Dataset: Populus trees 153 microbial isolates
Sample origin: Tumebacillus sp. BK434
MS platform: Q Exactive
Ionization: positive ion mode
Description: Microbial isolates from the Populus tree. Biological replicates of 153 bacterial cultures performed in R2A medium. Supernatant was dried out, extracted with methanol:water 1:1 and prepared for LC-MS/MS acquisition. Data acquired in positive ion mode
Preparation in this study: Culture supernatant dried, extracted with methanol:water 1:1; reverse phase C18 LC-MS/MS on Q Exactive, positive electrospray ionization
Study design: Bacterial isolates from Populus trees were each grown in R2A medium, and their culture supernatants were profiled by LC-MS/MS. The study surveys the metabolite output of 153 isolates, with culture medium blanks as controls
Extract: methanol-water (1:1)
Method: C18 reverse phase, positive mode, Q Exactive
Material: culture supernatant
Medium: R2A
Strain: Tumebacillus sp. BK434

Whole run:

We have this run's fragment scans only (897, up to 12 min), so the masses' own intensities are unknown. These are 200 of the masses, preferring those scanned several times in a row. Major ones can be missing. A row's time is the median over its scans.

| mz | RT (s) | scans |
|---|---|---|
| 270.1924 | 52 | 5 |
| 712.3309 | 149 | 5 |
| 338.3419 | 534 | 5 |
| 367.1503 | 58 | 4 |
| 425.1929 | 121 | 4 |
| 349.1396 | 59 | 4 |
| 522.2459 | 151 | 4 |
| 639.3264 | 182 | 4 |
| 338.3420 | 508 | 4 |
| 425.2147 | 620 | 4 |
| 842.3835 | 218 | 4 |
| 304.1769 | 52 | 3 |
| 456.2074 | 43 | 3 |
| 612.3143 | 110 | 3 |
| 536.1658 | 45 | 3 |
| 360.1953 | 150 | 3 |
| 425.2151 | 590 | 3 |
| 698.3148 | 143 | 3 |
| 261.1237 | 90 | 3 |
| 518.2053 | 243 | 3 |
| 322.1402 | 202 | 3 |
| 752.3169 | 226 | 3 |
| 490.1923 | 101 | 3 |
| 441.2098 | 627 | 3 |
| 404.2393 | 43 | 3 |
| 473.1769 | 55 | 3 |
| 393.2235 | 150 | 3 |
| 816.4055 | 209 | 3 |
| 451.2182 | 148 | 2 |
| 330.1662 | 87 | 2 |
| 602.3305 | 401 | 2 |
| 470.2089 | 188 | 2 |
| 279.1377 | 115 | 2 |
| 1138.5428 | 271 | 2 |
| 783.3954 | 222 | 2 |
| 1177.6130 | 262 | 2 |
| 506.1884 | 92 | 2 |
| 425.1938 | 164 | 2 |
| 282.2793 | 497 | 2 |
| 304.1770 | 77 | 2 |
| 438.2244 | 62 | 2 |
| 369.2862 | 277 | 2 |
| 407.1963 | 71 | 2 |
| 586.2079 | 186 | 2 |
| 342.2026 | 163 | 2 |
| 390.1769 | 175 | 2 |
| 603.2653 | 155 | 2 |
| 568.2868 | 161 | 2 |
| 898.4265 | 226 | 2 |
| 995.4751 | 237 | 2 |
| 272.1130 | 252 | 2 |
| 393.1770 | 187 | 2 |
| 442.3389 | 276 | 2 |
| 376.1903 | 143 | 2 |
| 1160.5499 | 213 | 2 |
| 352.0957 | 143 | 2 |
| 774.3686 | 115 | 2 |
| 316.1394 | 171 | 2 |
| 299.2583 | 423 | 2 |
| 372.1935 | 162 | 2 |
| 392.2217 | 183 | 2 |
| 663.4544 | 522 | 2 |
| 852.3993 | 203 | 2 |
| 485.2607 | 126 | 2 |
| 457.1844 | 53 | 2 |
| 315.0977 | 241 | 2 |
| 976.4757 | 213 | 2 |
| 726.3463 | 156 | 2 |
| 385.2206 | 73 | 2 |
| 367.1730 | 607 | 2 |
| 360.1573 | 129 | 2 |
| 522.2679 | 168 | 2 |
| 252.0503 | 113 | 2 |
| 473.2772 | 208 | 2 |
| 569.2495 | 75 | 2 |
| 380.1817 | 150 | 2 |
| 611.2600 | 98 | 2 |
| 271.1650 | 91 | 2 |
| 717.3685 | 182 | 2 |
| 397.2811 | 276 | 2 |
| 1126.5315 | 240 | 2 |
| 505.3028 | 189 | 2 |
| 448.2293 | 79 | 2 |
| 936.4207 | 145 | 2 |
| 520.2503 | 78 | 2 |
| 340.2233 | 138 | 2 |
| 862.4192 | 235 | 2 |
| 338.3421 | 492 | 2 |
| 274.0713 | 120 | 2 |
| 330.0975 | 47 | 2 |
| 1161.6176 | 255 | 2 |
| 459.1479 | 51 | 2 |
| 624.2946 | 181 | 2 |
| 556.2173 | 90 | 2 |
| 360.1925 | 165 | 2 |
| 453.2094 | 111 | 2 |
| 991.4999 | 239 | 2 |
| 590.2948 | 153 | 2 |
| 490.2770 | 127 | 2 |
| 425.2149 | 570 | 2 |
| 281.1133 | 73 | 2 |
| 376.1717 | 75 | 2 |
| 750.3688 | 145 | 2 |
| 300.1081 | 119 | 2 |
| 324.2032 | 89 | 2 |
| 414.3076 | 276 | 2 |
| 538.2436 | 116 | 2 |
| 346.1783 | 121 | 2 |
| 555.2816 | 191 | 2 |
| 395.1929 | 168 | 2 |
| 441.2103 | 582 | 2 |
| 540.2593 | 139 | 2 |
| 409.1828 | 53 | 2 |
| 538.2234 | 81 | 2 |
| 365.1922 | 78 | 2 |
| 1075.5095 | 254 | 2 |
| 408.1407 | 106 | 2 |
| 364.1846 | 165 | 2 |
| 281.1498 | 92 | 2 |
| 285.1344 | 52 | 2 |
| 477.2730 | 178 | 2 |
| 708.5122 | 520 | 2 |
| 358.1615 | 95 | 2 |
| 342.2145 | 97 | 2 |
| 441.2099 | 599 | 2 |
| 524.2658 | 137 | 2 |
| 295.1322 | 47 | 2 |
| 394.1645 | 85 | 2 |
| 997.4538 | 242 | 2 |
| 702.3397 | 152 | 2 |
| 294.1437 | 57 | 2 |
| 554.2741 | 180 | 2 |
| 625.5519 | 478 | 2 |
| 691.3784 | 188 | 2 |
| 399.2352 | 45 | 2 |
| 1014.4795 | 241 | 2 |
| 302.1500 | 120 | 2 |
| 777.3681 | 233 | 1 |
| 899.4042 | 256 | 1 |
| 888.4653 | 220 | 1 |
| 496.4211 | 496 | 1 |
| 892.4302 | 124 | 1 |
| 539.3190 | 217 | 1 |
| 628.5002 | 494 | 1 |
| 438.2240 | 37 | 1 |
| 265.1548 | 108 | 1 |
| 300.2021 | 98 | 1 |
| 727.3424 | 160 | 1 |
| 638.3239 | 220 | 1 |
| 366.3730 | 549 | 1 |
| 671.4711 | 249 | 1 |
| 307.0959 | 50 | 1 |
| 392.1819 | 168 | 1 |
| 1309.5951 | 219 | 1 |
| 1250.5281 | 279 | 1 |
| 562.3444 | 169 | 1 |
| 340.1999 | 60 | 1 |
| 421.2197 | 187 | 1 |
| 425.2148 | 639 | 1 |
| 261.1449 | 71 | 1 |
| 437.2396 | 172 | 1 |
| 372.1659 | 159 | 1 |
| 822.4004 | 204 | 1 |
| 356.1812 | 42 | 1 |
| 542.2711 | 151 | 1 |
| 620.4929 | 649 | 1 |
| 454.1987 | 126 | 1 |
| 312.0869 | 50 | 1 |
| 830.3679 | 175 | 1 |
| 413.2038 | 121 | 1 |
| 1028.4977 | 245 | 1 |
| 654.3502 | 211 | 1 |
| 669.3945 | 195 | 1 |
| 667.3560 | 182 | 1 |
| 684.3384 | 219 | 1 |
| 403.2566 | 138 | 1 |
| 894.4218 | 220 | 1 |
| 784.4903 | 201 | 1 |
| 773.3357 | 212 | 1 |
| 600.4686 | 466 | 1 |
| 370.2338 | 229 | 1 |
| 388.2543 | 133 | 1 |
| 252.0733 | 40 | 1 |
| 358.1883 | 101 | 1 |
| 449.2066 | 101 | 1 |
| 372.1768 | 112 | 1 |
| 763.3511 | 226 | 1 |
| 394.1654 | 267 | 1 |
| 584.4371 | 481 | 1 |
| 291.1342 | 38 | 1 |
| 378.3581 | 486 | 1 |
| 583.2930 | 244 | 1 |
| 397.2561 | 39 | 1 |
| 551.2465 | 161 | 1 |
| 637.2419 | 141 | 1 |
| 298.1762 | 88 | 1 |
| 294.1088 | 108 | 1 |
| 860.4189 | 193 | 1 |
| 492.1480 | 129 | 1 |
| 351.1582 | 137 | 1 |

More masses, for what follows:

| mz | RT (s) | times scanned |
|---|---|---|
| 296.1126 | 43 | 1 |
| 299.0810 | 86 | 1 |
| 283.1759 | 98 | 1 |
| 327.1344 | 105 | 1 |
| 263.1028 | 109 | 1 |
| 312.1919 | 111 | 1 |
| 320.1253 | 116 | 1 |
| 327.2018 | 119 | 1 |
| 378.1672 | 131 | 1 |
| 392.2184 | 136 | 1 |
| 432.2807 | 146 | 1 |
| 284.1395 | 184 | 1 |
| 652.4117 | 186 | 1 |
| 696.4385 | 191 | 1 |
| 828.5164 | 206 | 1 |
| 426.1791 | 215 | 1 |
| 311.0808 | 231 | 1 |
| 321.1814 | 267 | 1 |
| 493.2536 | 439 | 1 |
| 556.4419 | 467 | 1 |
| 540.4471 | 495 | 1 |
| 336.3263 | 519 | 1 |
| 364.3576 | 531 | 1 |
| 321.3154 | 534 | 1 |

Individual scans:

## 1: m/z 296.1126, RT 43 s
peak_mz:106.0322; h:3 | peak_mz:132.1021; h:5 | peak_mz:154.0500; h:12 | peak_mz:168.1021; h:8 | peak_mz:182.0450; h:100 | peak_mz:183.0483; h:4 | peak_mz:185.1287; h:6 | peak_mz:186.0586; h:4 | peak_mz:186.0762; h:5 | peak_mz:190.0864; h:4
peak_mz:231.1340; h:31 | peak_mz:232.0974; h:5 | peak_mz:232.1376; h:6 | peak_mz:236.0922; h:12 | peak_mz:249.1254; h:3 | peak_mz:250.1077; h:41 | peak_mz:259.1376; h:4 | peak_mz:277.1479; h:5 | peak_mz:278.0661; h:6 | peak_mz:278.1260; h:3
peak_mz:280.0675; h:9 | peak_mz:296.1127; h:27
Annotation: Tentatively 2-[[(1R)-1-carboxy-2-phenylethyl]amino]pentanedioic acid, O=C(O)CCC(NC(Cc1ccccc1)C(=O)O)C(=O)O (C14H17NO6, [M+H]+). Likely class: Carboxylic acids and derivatives.
Fragment ions:
132.1021 C6H14NO2+
154.0500 C7H8NO3+
168.1021 C9H14NO2+
182.0450 C8H8NO4+
186.0762 C8H12NO4+
190.0864 C11H12NO2+
232.0974 C13H14NO3+ (loss of CH2O2 + H2O)
236.0922 C12H14NO4+ (loss of C2H4O2)
250.1077 C13H16NO4+ (loss of CH2O2)
296.1127 C14H18NO6+ precursor
Ranked candidates for C14H17NO6 [M+H]+:
2-[[(1R)-1-carboxy-2-phenylethyl]amino]pentanedioic acid, O=C(O)CCC(NC(Cc1ccccc1)C(=O)O)C(=O)O: 0.51
2-[(1-carboxy-3-phenylpropyl)amino]butanedioic acid, O=C(O)CC(NC(CCc1ccccc1)C(=O)O)C(=O)O: 0.04
other: 0.45

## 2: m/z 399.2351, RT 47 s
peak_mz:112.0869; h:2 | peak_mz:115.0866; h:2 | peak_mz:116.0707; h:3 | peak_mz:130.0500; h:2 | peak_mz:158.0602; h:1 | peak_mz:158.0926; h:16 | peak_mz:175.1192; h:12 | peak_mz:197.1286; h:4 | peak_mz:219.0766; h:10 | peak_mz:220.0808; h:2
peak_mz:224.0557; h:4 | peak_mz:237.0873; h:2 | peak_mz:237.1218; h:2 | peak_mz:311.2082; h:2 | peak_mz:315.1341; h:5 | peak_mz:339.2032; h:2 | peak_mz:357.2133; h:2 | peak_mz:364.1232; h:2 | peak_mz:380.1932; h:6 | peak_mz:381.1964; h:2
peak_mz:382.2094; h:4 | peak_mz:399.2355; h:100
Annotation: Tentatively CC(C)CC(NC(=O)C1CCC(=O)N1)C(=O)NC(CCCN=C(N)N)C(=O)O or a related isomer (C17H30N6O5, [M+H]+).
Fragment ions:
112.0869 C5H10N3+
115.0866 C5H11N2O+
116.0707 C5H10NO2+
130.0500 C5H8NO3+
158.0602 C10H8NO+
158.0926 C6H12N3O2+
175.1192 C6H15N4O2+
197.1286 C10H17N2O2+
219.0766 C11H11N2O3+
224.0557 C10H10NO5+
237.0873 C11H13N2O4+
311.2082 C15H27N4O3+ (loss of C2H4N2O2)
339.2032 C16H27N4O4+ (loss of CH4N2O)
357.2133 C16H29N4O5+ (loss of CH2N2)
382.2094 C17H28N5O5+ (loss of NH3)
399.2355 C17H31N6O5+ precursor
Ranked candidates for C17H30N6O5 [M+H]+:
CC(C)CC(NC(=O)C1CCC(=O)N1)C(=O)NC(CCCN=C(N)N)C(=O)O: 0.14
other: 0.86

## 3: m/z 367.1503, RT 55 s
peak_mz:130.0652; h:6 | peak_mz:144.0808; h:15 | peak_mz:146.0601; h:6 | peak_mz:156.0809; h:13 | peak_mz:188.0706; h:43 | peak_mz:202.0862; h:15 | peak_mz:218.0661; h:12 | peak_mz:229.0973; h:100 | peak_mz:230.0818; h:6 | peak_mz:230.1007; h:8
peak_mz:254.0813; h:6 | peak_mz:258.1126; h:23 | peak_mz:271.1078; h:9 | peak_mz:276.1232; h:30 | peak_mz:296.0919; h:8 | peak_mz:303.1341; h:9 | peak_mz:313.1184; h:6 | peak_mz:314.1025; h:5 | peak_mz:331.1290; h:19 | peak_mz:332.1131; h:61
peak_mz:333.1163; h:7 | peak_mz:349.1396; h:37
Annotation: [M+H]+ of C17H22N2O7; probably 1-beta-D-Glucopyranosyl-L-tryptophan, NC(Cc1cn(C2OC(CO)C(O)C(O)C2O)c2ccccc12)C(=O)O or a near isomer.
Fragment ions:
130.0652 C9H8N+
144.0808 C10H10N+
146.0601 C9H8NO+
156.0809 C11H10N+
188.0706 C11H10NO2+
202.0862 C12H12NO2+
218.0661 C8H12NO6+
229.0973 C13H13N2O2+
230.0818 C13H12NO3+
254.0813 C15H12NO3+
258.1126 C15H16NO3+
271.1078 C15H15N2O3+
276.1232 C15H18NO4+ (loss of C2H5NO3)
296.0919 C17H14NO4+
303.1341 C16H19N2O4+ (loss of CH2O2 + H2O)
313.1184 C17H17N2O4+ (loss of 3 H2O)
314.1025 C17H16NO5+ (loss of 2 H2O + NH3)
331.1290 C17H19N2O5+ (loss of 2 H2O)
332.1131 C17H18NO6+ (loss of H2O + NH3)
349.1396 C17H21N2O6+ (loss of H2O)

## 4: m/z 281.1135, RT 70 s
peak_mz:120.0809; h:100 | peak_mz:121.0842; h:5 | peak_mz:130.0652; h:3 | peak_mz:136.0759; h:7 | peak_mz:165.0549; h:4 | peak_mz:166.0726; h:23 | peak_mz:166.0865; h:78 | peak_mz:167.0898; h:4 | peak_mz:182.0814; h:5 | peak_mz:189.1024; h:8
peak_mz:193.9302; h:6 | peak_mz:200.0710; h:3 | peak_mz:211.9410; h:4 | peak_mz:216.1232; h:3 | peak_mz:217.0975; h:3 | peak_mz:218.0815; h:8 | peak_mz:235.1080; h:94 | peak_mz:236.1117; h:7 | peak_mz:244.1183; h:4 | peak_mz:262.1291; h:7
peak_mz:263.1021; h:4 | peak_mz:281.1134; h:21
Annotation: Tentative: Asp-Phe (C13H16N2O5, [M+H]+), NC(CC(=O)O)C(=O)NC(Cc1ccccc1)C(=O)O, or a close isomer. Class: Organic acids and derivatives / Carboxylic acids and derivatives.
Fragment ions:
120.0809 C8H10N+
130.0652 C9H8N+
166.0865 C9H12NO2+
189.1024 C11H13N2O+ (loss of C2H4O4)
200.0710 C12H10NO2+
217.0975 C12H13N2O2+ (loss of CH2O2 + H2O)
218.0815 C12H12NO3+ (loss of CH5NO2)
235.1080 C12H15N2O3+ (loss of CH2O2)
263.1021 C13H15N2O4+ (loss of H2O)
281.1134 C13H17N2O5+ precursor

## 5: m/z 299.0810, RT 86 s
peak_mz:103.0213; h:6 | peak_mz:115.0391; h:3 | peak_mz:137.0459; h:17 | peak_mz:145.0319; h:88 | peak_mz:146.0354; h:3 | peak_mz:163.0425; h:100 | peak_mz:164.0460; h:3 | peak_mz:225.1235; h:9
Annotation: Tentatively 5'-Methylthioinosine, CSCC1OC(n2cnc3c(=O)[nH]cnc32)C(O)C1O or a related isomer (C11H14N4O4S, [M+H]+).
Fragment ions:
103.0213 C4H7OS+
137.0459 C5H5N4O+
145.0319 C6H9O2S+
163.0425 C6H11O3S+
Ranked candidates for C11H14N4O4S [M+H]+:
5'-Methylthioinosine, CSCC1OC(n2cnc3c(=O)[nH]cnc32)C(O)C1O: 0.26
CSC1OC(Cn2cnc3c(=O)[nH]cnc32)C(O)C1O: 0.04
CSC1C(O)C(CO)OC1n1cnc2c(=O)[nH]cnc21: 0.03
other: 0.67

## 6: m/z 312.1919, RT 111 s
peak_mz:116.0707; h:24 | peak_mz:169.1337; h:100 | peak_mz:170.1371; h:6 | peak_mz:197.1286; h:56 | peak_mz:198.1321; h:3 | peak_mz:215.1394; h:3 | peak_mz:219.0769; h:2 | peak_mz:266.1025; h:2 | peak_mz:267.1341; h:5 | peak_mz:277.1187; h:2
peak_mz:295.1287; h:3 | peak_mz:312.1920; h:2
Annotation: Tentatively Pro-Val-Pro, CC(C)C(NC(=O)C1CCCN1)C(=O)N1CCCC1C(=O)O or a related isomer (C15H25N3O4, [M+H]+). Likely class: Carboxylic acids and derivatives.
Fragment ions:
116.0707 C5H10NO2+
169.1337 C9H17N2O+
197.1286 C10H17N2O2+
267.1341 C13H19N2O4+ (loss of C2H7N)
312.1920 C15H26N3O4+ precursor
Ranked candidates for C15H25N3O4 [M+H]+:
Pro-Val-Pro, CC(C)C(NC(=O)C1CCCN1)C(=O)N1CCCC1C(=O)O: 0.29
Val-pro-pro, CC(C)C(N)C(=O)N1CCCC1C(=O)N1CCCC1C(=O)O: 0.11
other: 0.60

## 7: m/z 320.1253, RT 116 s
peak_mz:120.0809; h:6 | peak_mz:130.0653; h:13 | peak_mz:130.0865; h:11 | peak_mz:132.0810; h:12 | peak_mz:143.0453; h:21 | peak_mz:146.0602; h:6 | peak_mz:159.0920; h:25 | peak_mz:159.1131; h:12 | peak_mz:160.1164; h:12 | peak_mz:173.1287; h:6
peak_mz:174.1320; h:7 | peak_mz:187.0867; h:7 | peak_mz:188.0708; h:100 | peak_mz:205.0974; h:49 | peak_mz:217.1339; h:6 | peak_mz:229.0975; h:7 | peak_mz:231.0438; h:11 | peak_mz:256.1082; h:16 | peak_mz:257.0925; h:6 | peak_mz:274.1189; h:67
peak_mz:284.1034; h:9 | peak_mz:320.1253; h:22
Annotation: Tentatively aspartyltryptophan, NC(CC(=O)O)C(=O)NC(Cc1c[nH]c2ccccc12)C(=O)O or a related isomer (C15H17N3O5, [M+H]+). Likely class: Carboxylic acids and derivatives.
Fragment ions:
120.0809 C8H10N+
130.0653 C9H8N+
130.0865 C6H12NO2+
132.0810 C9H10N+
143.0453 C5H7N2O3+
146.0602 C9H8NO+
159.0920 C10H11N2+
187.0867 C11H11N2O+
188.0708 C11H10NO2+
205.0974 C11H13N2O2+
217.1339 C13H17N2O+
229.0975 C13H13N2O2+ (loss of C2H5NO3)
256.1082 C14H14N3O2+ (loss of CH2O2 + H2O)
257.0925 C14H13N2O3+ (loss of CH5NO2)
274.1189 C14H16N3O3+ (loss of CH2O2)
284.1034 C15H14N3O3+ (loss of 2 H2O)
320.1253 C15H18N3O5+ precursor

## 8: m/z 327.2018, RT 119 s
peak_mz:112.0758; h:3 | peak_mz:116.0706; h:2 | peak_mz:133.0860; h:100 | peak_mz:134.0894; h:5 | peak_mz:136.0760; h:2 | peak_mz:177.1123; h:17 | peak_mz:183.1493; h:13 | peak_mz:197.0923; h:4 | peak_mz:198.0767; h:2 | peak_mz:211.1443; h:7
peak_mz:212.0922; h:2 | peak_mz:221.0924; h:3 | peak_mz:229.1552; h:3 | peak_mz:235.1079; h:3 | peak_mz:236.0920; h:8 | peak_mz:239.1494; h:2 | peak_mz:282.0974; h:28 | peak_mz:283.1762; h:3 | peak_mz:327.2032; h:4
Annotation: Tentatively heptaethylene glycol, OCCOCCOCCOCCOCCOCCOCCO (C14H30O8, [M+H]+).
Fragment ions:
133.0860 C6H13O3+
177.1123 C8H17O4+
327.2032 C14H31O8+ precursor
Ranked candidates for C14H30O8 [M+H]+:
heptaethylene glycol, OCCOCCOCCOCCOCCOCCOCCO: 0.67
other: 0.33

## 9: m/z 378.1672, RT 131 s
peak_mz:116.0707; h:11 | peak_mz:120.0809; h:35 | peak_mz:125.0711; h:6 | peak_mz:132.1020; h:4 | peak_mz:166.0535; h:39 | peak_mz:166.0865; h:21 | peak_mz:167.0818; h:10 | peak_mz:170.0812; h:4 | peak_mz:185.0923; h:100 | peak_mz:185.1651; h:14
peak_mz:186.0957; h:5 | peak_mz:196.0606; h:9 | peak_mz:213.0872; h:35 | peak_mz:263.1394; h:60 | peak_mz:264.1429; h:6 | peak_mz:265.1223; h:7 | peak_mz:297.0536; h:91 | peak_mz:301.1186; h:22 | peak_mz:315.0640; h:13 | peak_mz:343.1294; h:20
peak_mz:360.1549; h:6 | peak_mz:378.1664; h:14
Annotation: Tentatively Asp-Pro-Phe, NC(CC(=O)O)C(=O)N1CCCC1C(=O)NC(Cc1ccccc1)C(=O)O or a related isomer (C18H23N3O6, [M+H]+).
Fragment ions:
116.0707 C5H10NO2+
120.0809 C8H10N+
125.0711 C6H9N2O+
132.1020 C6H14NO2+
166.0535 C11H6N2+•
166.0865 C9H12NO2+
167.0818 C8H11N2O2+
170.0812 C8H12NO3+
185.0923 C8H13N2O3+
196.0606 C9H10NO4+
213.0872 C9H13N2O4+
263.1394 C14H19N2O3+
301.1186 C16H17N2O4+ (loss of C2H7NO2)
343.1294 C18H19N2O5+ (loss of H2O + NH3)
360.1549 C18H22N3O5+ (loss of H2O)
378.1664 C18H24N3O6+ precursor
Ranked candidates for C18H23N3O6 [M+H]+:
Asp-Pro-Phe, NC(CC(=O)O)C(=O)N1CCCC1C(=O)NC(Cc1ccccc1)C(=O)O: 0.27
other: 0.73

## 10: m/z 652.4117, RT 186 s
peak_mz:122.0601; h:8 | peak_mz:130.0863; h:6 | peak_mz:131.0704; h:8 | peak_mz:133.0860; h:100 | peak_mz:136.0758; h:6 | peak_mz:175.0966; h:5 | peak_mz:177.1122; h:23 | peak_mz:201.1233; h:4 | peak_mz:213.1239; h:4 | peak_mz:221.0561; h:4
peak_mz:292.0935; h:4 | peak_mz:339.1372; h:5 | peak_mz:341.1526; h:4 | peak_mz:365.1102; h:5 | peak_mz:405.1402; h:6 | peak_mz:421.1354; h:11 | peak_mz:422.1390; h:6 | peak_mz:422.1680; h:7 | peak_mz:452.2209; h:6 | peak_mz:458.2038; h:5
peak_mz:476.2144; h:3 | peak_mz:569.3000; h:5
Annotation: Likely HO-PEG14-OH, OCCOCCOCCOCCOCCOCCOCCOCCOCCOCCOCCOCCOCCOCCO (C28H58O15, [M+NH4]+). Likely class: Organooxygen compounds.
Fragment ions:
131.0704 C6H11O3+
133.0860 C6H13O3+ (piece *CCOCCOCCO)
175.0966 C8H15O4+
177.1122 C8H17O4+ (piece *CCOCCOCCOCCO)
Ranked candidates for C28H58O15 [M+NH4]+:
HO-PEG14-OH, OCCOCCOCCOCCOCCOCCOCCOCCOCCOCCOCCOCCOCCOCCO: 0.85
other: 0.15

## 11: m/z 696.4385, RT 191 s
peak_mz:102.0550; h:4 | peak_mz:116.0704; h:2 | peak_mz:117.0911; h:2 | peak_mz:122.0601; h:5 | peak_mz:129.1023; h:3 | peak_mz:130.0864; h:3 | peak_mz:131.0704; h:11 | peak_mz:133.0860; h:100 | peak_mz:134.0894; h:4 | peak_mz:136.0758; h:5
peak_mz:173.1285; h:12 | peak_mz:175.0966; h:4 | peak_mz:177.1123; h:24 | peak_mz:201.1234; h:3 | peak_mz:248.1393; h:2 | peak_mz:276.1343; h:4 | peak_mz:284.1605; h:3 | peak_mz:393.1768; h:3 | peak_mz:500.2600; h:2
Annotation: Tentatively HO-PEG15-OH, OCCOCCOCCOCCOCCOCCOCCOCCOCCOCCOCCOCCOCCOCCOCCO (C30H62O16, [M+NH4]+).
Fragment ions:
131.0704 C6H11O3+
133.0860 C6H13O3+
177.1123 C8H17O4+
Ranked candidates for C30H62O16 [M+NH4]+:
HO-PEG15-OH, OCCOCCOCCOCCOCCOCCOCCOCCOCCOCCOCCOCCOCCOCCOCCO: 0.53
other: 0.47

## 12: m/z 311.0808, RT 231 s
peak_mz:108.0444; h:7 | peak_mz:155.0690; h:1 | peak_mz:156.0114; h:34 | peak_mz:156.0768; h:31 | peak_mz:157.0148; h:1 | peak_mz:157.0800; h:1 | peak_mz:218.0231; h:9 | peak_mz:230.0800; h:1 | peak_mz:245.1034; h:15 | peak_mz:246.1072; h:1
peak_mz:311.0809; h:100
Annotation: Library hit: Sulfadimethoxine; C12H14N4O4S; [M+H]+; COc1cc(NS(=O)(=O)c2ccc(N)cc2)nc(OC)n1. (Benzenoids / Benzene and substituted derivatives).
Fragment ions:
108.0444 C6H6NO+
156.0114 C6H6NO2S+ (piece *S(=O)(=O)c1ccc(N)cc1)
156.0768 C6H10N3O2+ (piece *Nc1cc(OC)nc(OC)n1)
218.0231 C6H8N3O4S+ (piece *S(=O)(=O)Nc1cc(OC)nc(OC)n1)
245.1034 C12H13N4O2+ (loss of H2O2S)
311.0809 C12H15N4O4S+ precursor

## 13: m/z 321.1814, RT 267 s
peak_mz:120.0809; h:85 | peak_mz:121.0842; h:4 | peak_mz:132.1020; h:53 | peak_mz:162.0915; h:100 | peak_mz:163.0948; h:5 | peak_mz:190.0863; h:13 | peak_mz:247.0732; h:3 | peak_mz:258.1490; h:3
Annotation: Tentatively COC(=O)C(NC(=O)C(Cc1ccccc1)NC(C)=O)C(C)C or a related isomer (C17H24N2O4, [M+H]+). Likely class: Carboxylic acids and derivatives.
Fragment ions:
120.0809 C8H10N+
132.1020 C6H14NO2+
162.0915 C10H12NO+
190.0863 C11H12NO2+

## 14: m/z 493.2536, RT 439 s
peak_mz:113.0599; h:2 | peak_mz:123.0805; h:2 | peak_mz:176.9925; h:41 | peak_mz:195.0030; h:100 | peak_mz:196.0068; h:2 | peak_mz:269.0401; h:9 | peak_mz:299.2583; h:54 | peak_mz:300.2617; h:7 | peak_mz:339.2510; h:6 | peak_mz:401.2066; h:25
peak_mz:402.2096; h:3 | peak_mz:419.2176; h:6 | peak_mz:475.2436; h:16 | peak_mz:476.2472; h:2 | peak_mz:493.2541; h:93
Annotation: [M+Na]+ of LPG 15:0, C21H43O9P.
Fragment ions:
176.9925 C3H7NaO5P+
195.0030 C3H9NaO6P+
269.0401 C6H15NaO8P+
299.2583 C18H35O3+
339.2510 C18H36NaO4+
401.2066 C18H35NaO6P+ (loss of C3H8O3)
419.2176 C18H37NaO7P+ (loss of C3H6O2)
475.2436 C21H41NaO8P+ (loss of H2O)
493.2541 C21H43NaO9P+ precursor

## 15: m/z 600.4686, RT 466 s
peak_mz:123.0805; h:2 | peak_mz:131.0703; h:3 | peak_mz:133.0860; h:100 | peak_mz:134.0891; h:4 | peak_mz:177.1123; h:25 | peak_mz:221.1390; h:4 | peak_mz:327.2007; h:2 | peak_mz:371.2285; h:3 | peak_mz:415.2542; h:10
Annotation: [M+NH4]+ of C30H62O10; probably Polidocanol, CCCCCCCCCCCCOCCOCCOCCOCCOCCOCCOCCOCCOCCO or a near isomer. Likely class: Organooxygen compounds.
Fragment ions:
133.0860 C6H13O3+
177.1123 C8H17O4+
221.1390 C10H21O5+
415.2542 C18H39O10+

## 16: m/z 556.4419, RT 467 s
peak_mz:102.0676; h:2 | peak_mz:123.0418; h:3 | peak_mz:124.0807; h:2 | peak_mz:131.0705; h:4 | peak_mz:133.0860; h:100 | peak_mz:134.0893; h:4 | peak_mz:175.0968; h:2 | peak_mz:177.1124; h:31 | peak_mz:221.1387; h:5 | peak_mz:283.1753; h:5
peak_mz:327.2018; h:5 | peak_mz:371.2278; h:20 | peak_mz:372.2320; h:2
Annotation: Tentatively Octaethylene glycol monododecyl ether, CCCCCCCCCCCCOCCOCCOCCOCCOCCOCCOCCOCCO or a related isomer (C28H58O9, [M+NH4]+). Likely class: Organooxygen compounds.
Fragment ions:
133.0860 C6H13O3+
177.1124 C8H17O4+
221.1387 C10H21O5+
283.1753 C12H27O7+
327.2018 C14H31O8+
371.2278 C16H35O9+

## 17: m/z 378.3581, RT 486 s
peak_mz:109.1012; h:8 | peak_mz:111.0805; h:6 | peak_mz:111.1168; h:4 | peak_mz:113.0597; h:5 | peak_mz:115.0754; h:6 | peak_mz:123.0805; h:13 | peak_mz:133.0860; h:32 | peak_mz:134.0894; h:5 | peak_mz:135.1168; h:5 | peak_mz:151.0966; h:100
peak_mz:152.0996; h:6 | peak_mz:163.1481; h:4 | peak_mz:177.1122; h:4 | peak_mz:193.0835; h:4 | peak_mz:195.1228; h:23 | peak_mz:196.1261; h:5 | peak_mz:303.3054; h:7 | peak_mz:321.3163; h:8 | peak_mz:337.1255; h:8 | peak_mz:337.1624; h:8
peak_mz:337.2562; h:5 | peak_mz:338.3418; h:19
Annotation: Tentatively 2-[2-(2-pentadecoxyethoxy)ethoxy]ethanol, CCCCCCCCCCCCCCCOCCOCCOCCO or a related isomer (C21H44O4, [M+NH4]+).
Fragment ions:
109.1012 C8H13+
111.0805 C7H11O+
111.1168 C8H15+
113.0597 C6H9O2+
115.0754 C6H11O2+
123.0805 C8H11O+
135.1168 C10H15+
151.0966 C6H15O4+
163.1481 C12H19+

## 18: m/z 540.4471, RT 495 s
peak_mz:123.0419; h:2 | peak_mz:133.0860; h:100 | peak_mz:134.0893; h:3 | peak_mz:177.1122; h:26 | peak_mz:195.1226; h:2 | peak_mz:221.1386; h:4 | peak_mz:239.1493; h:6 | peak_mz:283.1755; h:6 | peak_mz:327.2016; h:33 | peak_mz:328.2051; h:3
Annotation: Tentatively CCCCCCCCCCCCCCOCCOCCOCCOCCOCCOCCOCCO or a related isomer (C28H58O8, [M+NH4]+). Likely class: Organooxygen compounds.
Fragment ions:
239.1493 C10H23O6+
283.1755 C12H27O7+
327.2016 C14H31O8+

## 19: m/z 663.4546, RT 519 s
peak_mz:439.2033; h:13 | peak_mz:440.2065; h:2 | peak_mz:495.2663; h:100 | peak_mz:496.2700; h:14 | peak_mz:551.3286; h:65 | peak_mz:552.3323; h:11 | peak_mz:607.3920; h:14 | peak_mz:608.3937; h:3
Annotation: [M+H]+ of Tris(2,4-di-tert-butylphenyl)phosphate (C42H63O4P); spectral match. CC(C)(C)c1ccc(OP(=O)(Oc2ccc(C(C)(C)C)cc2C(C)(C)C)Oc2ccc(C(C)(C)C)cc2C(C)(C)C)c(C(C)(C)C)c1. Belongs to Organic acids and derivatives / Organic phosphoric acids and derivatives.
Fragment ions:
439.2033 C26H32O4P+
495.2663 C30H40O4P+
551.3286 C34H48O4P+
607.3920 C38H56O4P+ (loss of C4H8)

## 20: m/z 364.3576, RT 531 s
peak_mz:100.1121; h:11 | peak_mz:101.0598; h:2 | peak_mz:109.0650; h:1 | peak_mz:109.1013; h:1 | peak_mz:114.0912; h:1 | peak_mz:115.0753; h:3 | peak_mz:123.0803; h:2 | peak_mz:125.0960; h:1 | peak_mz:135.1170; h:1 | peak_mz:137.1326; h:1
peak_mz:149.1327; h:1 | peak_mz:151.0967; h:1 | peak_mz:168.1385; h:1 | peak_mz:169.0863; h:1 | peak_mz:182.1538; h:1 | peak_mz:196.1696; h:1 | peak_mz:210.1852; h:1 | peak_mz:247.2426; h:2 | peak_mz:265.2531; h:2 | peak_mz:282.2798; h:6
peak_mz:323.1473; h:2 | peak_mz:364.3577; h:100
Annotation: A weak lead: FA 18:1 amide of cyclohexylamine, C24H45NO, [M+H]+.
Fragment ions:
100.1121 C6H14N+
109.0650 C7H9O+
109.1013 C8H13+
114.0912 C6H12NO+
123.0803 C8H11O+
125.0960 C8H13O+
135.1170 C10H15+
137.1326 C10H17+
149.1327 C11H17+
168.1385 C10H18NO+
182.1538 C11H20NO+
196.1696 C12H22NO+
210.1852 C13H24NO+
247.2426 C18H31+
265.2531 C18H33O+ (loss of C6H13N)
282.2798 C18H36NO+ (loss of C6H10)
364.3577 C24H46NO+ precursor

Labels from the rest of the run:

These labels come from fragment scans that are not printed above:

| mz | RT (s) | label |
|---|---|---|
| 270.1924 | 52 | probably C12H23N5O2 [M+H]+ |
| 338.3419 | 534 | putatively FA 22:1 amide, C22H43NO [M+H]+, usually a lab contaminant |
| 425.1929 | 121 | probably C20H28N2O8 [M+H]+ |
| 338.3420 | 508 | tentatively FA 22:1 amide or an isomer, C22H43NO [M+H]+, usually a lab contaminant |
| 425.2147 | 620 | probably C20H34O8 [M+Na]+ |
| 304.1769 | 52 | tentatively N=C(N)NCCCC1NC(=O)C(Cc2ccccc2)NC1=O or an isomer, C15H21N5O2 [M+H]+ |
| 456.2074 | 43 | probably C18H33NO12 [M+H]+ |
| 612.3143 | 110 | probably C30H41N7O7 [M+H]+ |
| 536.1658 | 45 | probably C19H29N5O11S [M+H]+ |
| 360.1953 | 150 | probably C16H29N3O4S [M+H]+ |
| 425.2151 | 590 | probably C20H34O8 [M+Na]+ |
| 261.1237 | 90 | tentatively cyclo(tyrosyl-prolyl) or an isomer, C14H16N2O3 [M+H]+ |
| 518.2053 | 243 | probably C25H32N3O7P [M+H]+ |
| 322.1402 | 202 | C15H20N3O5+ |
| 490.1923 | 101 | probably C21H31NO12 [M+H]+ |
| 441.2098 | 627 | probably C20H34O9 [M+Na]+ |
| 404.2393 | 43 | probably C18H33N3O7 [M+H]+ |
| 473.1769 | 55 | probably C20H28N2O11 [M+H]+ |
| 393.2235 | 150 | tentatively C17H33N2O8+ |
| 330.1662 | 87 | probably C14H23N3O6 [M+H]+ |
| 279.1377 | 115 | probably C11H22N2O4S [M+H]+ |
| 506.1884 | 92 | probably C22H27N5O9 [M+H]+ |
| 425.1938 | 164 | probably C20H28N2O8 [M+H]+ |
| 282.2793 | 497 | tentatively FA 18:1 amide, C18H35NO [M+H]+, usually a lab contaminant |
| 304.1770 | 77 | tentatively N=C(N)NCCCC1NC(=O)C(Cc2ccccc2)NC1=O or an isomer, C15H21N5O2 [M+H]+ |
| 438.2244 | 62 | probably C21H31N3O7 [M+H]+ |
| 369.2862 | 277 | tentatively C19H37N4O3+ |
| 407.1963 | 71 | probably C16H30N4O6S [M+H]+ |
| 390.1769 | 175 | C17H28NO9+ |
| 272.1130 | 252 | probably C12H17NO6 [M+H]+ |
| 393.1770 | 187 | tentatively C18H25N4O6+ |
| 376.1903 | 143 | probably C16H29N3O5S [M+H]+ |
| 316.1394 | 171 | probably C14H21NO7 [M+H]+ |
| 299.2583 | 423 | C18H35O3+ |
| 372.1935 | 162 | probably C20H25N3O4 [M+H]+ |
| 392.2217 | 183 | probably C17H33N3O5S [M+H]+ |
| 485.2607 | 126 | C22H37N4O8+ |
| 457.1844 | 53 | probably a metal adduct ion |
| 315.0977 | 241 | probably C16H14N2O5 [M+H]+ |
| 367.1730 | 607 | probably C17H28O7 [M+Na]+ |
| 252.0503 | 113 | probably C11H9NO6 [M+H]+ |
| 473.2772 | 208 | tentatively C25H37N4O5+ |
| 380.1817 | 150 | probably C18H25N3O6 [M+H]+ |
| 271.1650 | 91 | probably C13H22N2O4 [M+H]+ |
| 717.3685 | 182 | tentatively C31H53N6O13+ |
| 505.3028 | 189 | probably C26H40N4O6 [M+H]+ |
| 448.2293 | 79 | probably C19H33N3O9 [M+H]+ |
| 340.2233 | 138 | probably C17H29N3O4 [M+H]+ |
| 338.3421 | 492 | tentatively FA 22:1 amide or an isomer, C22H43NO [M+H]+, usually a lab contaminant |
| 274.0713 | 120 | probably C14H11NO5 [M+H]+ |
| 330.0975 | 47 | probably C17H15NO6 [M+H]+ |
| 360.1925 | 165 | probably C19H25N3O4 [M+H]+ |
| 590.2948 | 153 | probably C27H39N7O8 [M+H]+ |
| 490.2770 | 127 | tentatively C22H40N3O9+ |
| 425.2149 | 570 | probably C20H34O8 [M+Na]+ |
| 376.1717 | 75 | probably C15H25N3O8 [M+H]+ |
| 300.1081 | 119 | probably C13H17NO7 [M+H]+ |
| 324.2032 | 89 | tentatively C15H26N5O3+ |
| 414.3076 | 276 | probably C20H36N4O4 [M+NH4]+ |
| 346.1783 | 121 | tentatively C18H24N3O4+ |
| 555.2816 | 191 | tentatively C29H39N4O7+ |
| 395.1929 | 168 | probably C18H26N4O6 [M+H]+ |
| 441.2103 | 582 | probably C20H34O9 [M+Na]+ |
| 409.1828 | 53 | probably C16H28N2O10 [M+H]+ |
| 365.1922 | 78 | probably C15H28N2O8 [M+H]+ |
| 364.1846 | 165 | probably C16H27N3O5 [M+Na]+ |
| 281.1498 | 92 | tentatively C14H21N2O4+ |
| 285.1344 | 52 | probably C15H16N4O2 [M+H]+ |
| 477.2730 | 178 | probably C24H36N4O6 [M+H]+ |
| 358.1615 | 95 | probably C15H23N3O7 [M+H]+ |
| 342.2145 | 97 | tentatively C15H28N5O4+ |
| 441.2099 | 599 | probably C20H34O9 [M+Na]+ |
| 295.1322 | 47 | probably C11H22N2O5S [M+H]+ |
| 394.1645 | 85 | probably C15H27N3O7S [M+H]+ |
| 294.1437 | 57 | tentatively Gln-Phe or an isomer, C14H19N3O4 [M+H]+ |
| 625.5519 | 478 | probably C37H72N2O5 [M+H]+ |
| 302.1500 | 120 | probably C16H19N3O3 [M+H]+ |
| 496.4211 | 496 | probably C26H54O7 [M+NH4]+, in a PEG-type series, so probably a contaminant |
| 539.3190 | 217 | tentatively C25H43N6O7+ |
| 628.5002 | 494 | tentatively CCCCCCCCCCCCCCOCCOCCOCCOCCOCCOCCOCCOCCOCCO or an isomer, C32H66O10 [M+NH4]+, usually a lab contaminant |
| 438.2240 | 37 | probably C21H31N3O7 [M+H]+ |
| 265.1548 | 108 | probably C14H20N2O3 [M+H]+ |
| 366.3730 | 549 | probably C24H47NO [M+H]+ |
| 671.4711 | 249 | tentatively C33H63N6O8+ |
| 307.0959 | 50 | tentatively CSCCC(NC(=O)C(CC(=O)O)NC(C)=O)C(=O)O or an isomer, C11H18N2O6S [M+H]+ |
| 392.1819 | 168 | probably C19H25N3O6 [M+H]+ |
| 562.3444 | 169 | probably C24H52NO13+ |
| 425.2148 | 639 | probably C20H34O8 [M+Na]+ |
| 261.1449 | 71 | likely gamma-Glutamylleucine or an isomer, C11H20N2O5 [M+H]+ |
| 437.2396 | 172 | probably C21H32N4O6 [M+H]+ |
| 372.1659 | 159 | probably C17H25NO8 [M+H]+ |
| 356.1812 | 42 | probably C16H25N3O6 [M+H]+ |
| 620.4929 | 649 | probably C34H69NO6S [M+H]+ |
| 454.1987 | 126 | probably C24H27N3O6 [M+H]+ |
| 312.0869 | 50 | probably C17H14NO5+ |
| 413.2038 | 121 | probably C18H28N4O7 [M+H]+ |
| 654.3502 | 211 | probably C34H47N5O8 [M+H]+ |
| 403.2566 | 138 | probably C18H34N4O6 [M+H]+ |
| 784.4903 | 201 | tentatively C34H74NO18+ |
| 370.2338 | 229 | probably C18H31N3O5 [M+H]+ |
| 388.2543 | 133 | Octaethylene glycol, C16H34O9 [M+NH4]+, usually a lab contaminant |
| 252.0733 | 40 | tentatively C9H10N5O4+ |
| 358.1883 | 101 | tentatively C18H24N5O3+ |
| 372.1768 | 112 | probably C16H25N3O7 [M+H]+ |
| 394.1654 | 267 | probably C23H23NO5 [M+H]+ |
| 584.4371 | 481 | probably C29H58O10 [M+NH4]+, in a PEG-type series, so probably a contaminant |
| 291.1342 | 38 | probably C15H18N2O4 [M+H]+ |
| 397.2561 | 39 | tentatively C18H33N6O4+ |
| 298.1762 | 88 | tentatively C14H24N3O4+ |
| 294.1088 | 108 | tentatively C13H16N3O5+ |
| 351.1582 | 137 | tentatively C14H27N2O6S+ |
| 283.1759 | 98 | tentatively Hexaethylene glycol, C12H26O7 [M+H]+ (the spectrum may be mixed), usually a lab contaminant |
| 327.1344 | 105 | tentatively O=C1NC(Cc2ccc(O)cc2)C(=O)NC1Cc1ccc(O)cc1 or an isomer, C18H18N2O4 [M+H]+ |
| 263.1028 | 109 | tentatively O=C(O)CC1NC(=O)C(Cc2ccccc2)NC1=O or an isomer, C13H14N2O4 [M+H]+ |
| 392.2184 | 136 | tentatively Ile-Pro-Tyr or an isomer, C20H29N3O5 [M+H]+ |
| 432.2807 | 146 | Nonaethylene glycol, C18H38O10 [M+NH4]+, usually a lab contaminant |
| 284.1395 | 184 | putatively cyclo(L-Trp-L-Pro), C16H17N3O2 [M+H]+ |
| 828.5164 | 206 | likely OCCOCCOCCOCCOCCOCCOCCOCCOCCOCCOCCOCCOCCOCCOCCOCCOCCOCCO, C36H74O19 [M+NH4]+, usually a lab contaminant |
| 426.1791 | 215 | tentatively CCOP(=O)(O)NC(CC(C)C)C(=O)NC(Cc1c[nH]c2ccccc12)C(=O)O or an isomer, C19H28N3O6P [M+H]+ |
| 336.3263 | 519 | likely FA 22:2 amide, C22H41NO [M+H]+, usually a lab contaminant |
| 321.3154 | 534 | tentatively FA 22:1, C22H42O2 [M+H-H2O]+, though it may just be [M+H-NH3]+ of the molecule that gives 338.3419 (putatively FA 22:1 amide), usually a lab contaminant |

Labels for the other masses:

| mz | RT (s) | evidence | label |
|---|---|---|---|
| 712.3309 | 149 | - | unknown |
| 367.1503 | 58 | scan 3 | likely 1-beta-D-Glucopyranosyl-L-tryptophan or an isomer, C17H22N2O7 [M+H]+ |
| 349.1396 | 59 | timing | probably [M+H-H2O]+ of the molecule that gives 367.1503 (likely 1-beta-D-Glucopyranosyl-L-tryptophan or an isomer) |
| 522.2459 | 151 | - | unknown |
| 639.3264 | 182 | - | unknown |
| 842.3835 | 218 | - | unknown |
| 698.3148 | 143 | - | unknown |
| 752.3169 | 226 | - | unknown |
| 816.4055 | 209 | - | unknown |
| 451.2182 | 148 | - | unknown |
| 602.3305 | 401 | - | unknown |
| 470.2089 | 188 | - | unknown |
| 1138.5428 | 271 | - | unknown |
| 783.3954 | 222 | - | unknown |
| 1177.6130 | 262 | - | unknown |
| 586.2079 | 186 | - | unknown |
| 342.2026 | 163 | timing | probably [M+H]+ of the molecule that gives 364.1846 (C16H27N3O5) |
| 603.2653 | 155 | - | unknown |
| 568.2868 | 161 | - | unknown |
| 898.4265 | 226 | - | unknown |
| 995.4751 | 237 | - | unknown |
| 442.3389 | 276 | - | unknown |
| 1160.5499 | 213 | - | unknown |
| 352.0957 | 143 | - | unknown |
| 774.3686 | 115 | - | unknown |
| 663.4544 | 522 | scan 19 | putatively Tris(2,4-di-tert-butylphenyl)phosphate, C42H63O4P [M+H]+, usually a lab contaminant |
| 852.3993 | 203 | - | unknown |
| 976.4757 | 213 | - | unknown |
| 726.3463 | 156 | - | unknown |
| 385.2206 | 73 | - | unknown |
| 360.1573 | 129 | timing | probably [M+H-H2O]+ of the molecule that gives 378.1672 (tentatively Asp-Pro-Phe or an isomer) |
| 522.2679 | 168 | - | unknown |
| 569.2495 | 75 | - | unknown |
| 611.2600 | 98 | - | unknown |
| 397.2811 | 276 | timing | probably [M+H]+ of the molecule that gives 414.3076 (C20H36N4O4) |
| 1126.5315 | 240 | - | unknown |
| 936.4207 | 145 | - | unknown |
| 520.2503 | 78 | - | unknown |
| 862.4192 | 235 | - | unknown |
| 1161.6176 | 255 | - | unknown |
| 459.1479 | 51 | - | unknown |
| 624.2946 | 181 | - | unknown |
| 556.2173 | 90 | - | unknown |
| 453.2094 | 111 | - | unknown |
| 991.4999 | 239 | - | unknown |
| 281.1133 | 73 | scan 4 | tentatively Asp-Phe or an isomer, C13H16N2O5 [M+H]+ |
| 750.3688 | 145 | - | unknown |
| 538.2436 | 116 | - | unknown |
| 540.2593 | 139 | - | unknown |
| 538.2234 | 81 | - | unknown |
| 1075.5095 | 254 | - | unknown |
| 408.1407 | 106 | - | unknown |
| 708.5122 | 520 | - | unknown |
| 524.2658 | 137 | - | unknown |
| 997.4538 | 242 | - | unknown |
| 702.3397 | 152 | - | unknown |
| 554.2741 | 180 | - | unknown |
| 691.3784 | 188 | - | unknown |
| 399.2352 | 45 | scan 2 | tentatively CC(C)CC(NC(=O)C1CCC(=O)N1)C(=O)NC(CCCN=C(N)N)C(=O)O or an isomer, C17H30N6O5 [M+H]+ |
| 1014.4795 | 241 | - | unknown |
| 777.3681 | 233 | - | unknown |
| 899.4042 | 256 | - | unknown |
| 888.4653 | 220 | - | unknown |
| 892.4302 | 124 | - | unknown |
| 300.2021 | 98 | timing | probably [M+NH4]+ of the molecule that gives 283.1759 (tentatively Hexaethylene glycol), usually a lab contaminant |
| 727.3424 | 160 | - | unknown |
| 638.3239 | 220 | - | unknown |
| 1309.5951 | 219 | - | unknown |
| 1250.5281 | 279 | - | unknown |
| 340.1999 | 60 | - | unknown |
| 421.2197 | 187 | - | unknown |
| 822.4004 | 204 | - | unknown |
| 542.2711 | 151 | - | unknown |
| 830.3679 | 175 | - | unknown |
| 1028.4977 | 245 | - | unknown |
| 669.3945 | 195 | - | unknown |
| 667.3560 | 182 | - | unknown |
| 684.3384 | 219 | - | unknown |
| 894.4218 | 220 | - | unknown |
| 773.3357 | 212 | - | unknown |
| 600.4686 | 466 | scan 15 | likely Polidocanol or an isomer, C30H62O10 [M+NH4]+, usually a lab contaminant |
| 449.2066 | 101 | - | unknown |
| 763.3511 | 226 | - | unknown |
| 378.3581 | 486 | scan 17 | tentatively 2-[2-(2-pentadecoxyethoxy)ethoxy]ethanol or an isomer, C21H44O4 [M+NH4]+, usually a lab contaminant |
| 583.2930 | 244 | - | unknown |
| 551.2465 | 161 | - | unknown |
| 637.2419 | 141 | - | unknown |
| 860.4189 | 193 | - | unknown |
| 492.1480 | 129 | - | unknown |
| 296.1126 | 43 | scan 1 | tentatively 2-[[(1R)-1-carboxy-2-phenylethyl]amino]pentanedioic acid, C14H17NO6 [M+H]+ |
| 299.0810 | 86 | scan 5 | tentatively 5'-Methylthioinosine or an isomer, C11H14N4O4S [M+H]+ |
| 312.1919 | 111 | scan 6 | tentatively Pro-Val-Pro or an isomer, C15H25N3O4 [M+H]+ |
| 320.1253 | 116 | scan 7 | tentatively aspartyltryptophan or an isomer, C15H17N3O5 [M+H]+ |
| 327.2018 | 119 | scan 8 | tentatively heptaethylene glycol, C14H30O8 [M+H]+, usually a lab contaminant |
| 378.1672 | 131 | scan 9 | tentatively Asp-Pro-Phe or an isomer, C18H23N3O6 [M+H]+ |
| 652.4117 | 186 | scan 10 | likely HO-PEG14-OH, C28H58O15 [M+NH4]+, usually a lab contaminant |
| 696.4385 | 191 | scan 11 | tentatively HO-PEG15-OH, C30H62O16 [M+NH4]+, usually a lab contaminant |
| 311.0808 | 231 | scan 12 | putatively Sulfadimethoxine, C12H14N4O4S [M+H]+, often an added standard |
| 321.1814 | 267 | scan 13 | tentatively COC(=O)C(NC(=O)C(Cc1ccccc1)NC(C)=O)C(C)C or an isomer, C17H24N2O4 [M+H]+ |
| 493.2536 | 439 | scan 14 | LPG 15:0, C21H43O9P [M+Na]+ |
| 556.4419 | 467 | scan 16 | tentatively Octaethylene glycol monododecyl ether or an isomer, C28H58O9 [M+NH4]+, usually a lab contaminant |
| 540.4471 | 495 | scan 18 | tentatively CCCCCCCCCCCCCCOCCOCCOCCOCCOCCOCCOCCO or an isomer, C28H58O8 [M+NH4]+, usually a lab contaminant |
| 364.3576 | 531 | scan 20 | tentatively FA 18:1 amide of cyclohexylamine, C24H45NO [M+H]+, usually a lab contaminant |

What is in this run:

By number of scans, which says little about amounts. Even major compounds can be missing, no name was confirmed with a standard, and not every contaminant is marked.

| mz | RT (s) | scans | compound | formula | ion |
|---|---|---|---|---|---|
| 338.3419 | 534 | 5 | putatively FA 22:1 amide, usually a lab contaminant | C22H43NO | [M+H]+ |
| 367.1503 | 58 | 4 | likely 1-beta-D-Glucopyranosyl-L-tryptophan or an isomer | C17H22N2O7 | [M+H]+ |
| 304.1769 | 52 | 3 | tentatively N=C(N)NCCCC1NC(=O)C(Cc2ccccc2)NC1=O or an isomer | C15H21N5O2 | [M+H]+ |
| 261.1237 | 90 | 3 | tentatively cyclo(tyrosyl-prolyl) or an isomer | C14H16N2O3 | [M+H]+ |
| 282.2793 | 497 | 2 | tentatively FA 18:1 amide, usually a lab contaminant | C18H35NO | [M+H]+ |
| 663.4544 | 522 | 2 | putatively Tris(2,4-di-tert-butylphenyl)phosphate, usually a lab contaminant | C42H63O4P | [M+H]+ |
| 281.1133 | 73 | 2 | tentatively Asp-Phe or an isomer | C13H16N2O5 | [M+H]+ |
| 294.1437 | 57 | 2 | tentatively Gln-Phe or an isomer | C14H19N3O4 | [M+H]+ |
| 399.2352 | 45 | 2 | tentatively CC(C)CC(NC(=O)C1CCC(=O)N1)C(=O)NC(CCCN=C(N)N)C(=O)O or an isomer | C17H30N6O5 | [M+H]+ |
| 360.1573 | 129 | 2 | tentatively Asp-Pro-Phe or an isomer | C18H23N3O6 | probably [M+H-H2O]+ |
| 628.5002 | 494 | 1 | tentatively CCCCCCCCCCCCCCOCCOCCOCCOCCOCCOCCOCCOCCOCCO or an isomer, usually a lab contaminant | C32H66O10 | [M+NH4]+ |
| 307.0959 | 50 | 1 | tentatively CSCCC(NC(=O)C(CC(=O)O)NC(C)=O)C(=O)O or an isomer | C11H18N2O6S | [M+H]+ |
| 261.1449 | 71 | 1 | likely gamma-Glutamylleucine or an isomer | C11H20N2O5 | [M+H]+ |
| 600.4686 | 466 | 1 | likely Polidocanol or an isomer, usually a lab contaminant | C30H62O10 | [M+NH4]+ |
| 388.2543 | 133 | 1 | Octaethylene glycol, usually a lab contaminant | C16H34O9 | [M+NH4]+ |
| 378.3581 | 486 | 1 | tentatively 2-[2-(2-pentadecoxyethoxy)ethoxy]ethanol or an isomer, usually a lab contaminant | C21H44O4 | [M+NH4]+ |
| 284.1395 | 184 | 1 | putatively cyclo(L-Trp-L-Pro) | C16H17N3O2 | [M+H]+ |
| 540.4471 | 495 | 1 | tentatively CCCCCCCCCCCCCCOCCOCCOCCOCCOCCOCCOCCO or an isomer, usually a lab contaminant | C28H58O8 | [M+NH4]+ |
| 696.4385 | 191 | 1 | tentatively HO-PEG15-OH, usually a lab contaminant | C30H62O16 | [M+NH4]+ |
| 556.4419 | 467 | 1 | tentatively Octaethylene glycol monododecyl ether or an isomer, usually a lab contaminant | C28H58O9 | [M+NH4]+ |
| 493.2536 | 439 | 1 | LPG 15:0 | C21H43O9P | [M+Na]+ |
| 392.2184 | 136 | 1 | tentatively Ile-Pro-Tyr or an isomer | C20H29N3O5 | [M+H]+ |
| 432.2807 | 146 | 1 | Nonaethylene glycol, usually a lab contaminant | C18H38O10 | [M+NH4]+ |
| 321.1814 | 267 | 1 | tentatively COC(=O)C(NC(=O)C(Cc1ccccc1)NC(C)=O)C(C)C or an isomer | C17H24N2O4 | [M+H]+ |
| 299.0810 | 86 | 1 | tentatively 5'-Methylthioinosine or an isomer | C11H14N4O4S | [M+H]+ |
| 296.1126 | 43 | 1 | tentatively 2-[[(1R)-1-carboxy-2-phenylethyl]amino]pentanedioic acid | C14H17NO6 | [M+H]+ |
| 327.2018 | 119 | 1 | tentatively heptaethylene glycol, usually a lab contaminant | C14H30O8 | [M+H]+ |
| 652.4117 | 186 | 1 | likely HO-PEG14-OH, usually a lab contaminant | C28H58O15 | [M+NH4]+ |
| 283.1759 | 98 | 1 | tentatively Hexaethylene glycol (the spectrum may be mixed), usually a lab contaminant | C12H26O7 | [M+H]+ |
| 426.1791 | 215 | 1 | tentatively CCOP(=O)(O)NC(CC(C)C)C(=O)NC(Cc1c[nH]c2ccccc12)C(=O)O or an isomer | C19H28N3O6P | [M+H]+ |
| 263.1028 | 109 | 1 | tentatively O=C(O)CC1NC(=O)C(Cc2ccccc2)NC1=O or an isomer | C13H14N2O4 | [M+H]+ |
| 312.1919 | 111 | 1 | tentatively Pro-Val-Pro or an isomer | C15H25N3O4 | [M+H]+ |
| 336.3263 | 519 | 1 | likely FA 22:2 amide, usually a lab contaminant | C22H41NO | [M+H]+ |
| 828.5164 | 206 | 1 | likely OCCOCCOCCOCCOCCOCCOCCOCCOCCOCCOCCOCCOCCOCCOCCOCCOCCOCCO, usually a lab contaminant | C36H74O19 | [M+NH4]+ |
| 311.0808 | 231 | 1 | putatively Sulfadimethoxine, often an added standard | C12H14N4O4S | [M+H]+ |
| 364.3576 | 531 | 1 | tentatively FA 18:1 amide of cyclohexylamine, usually a lab contaminant | C24H45NO | [M+H]+ |
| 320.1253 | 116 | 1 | tentatively aspartyltryptophan or an isomer | C15H17N3O5 | [M+H]+ |
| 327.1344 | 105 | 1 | tentatively O=C1NC(Cc2ccc(O)cc2)C(=O)NC1Cc1ccc(O)cc1 or an isomer | C18H18N2O4 | [M+H]+ |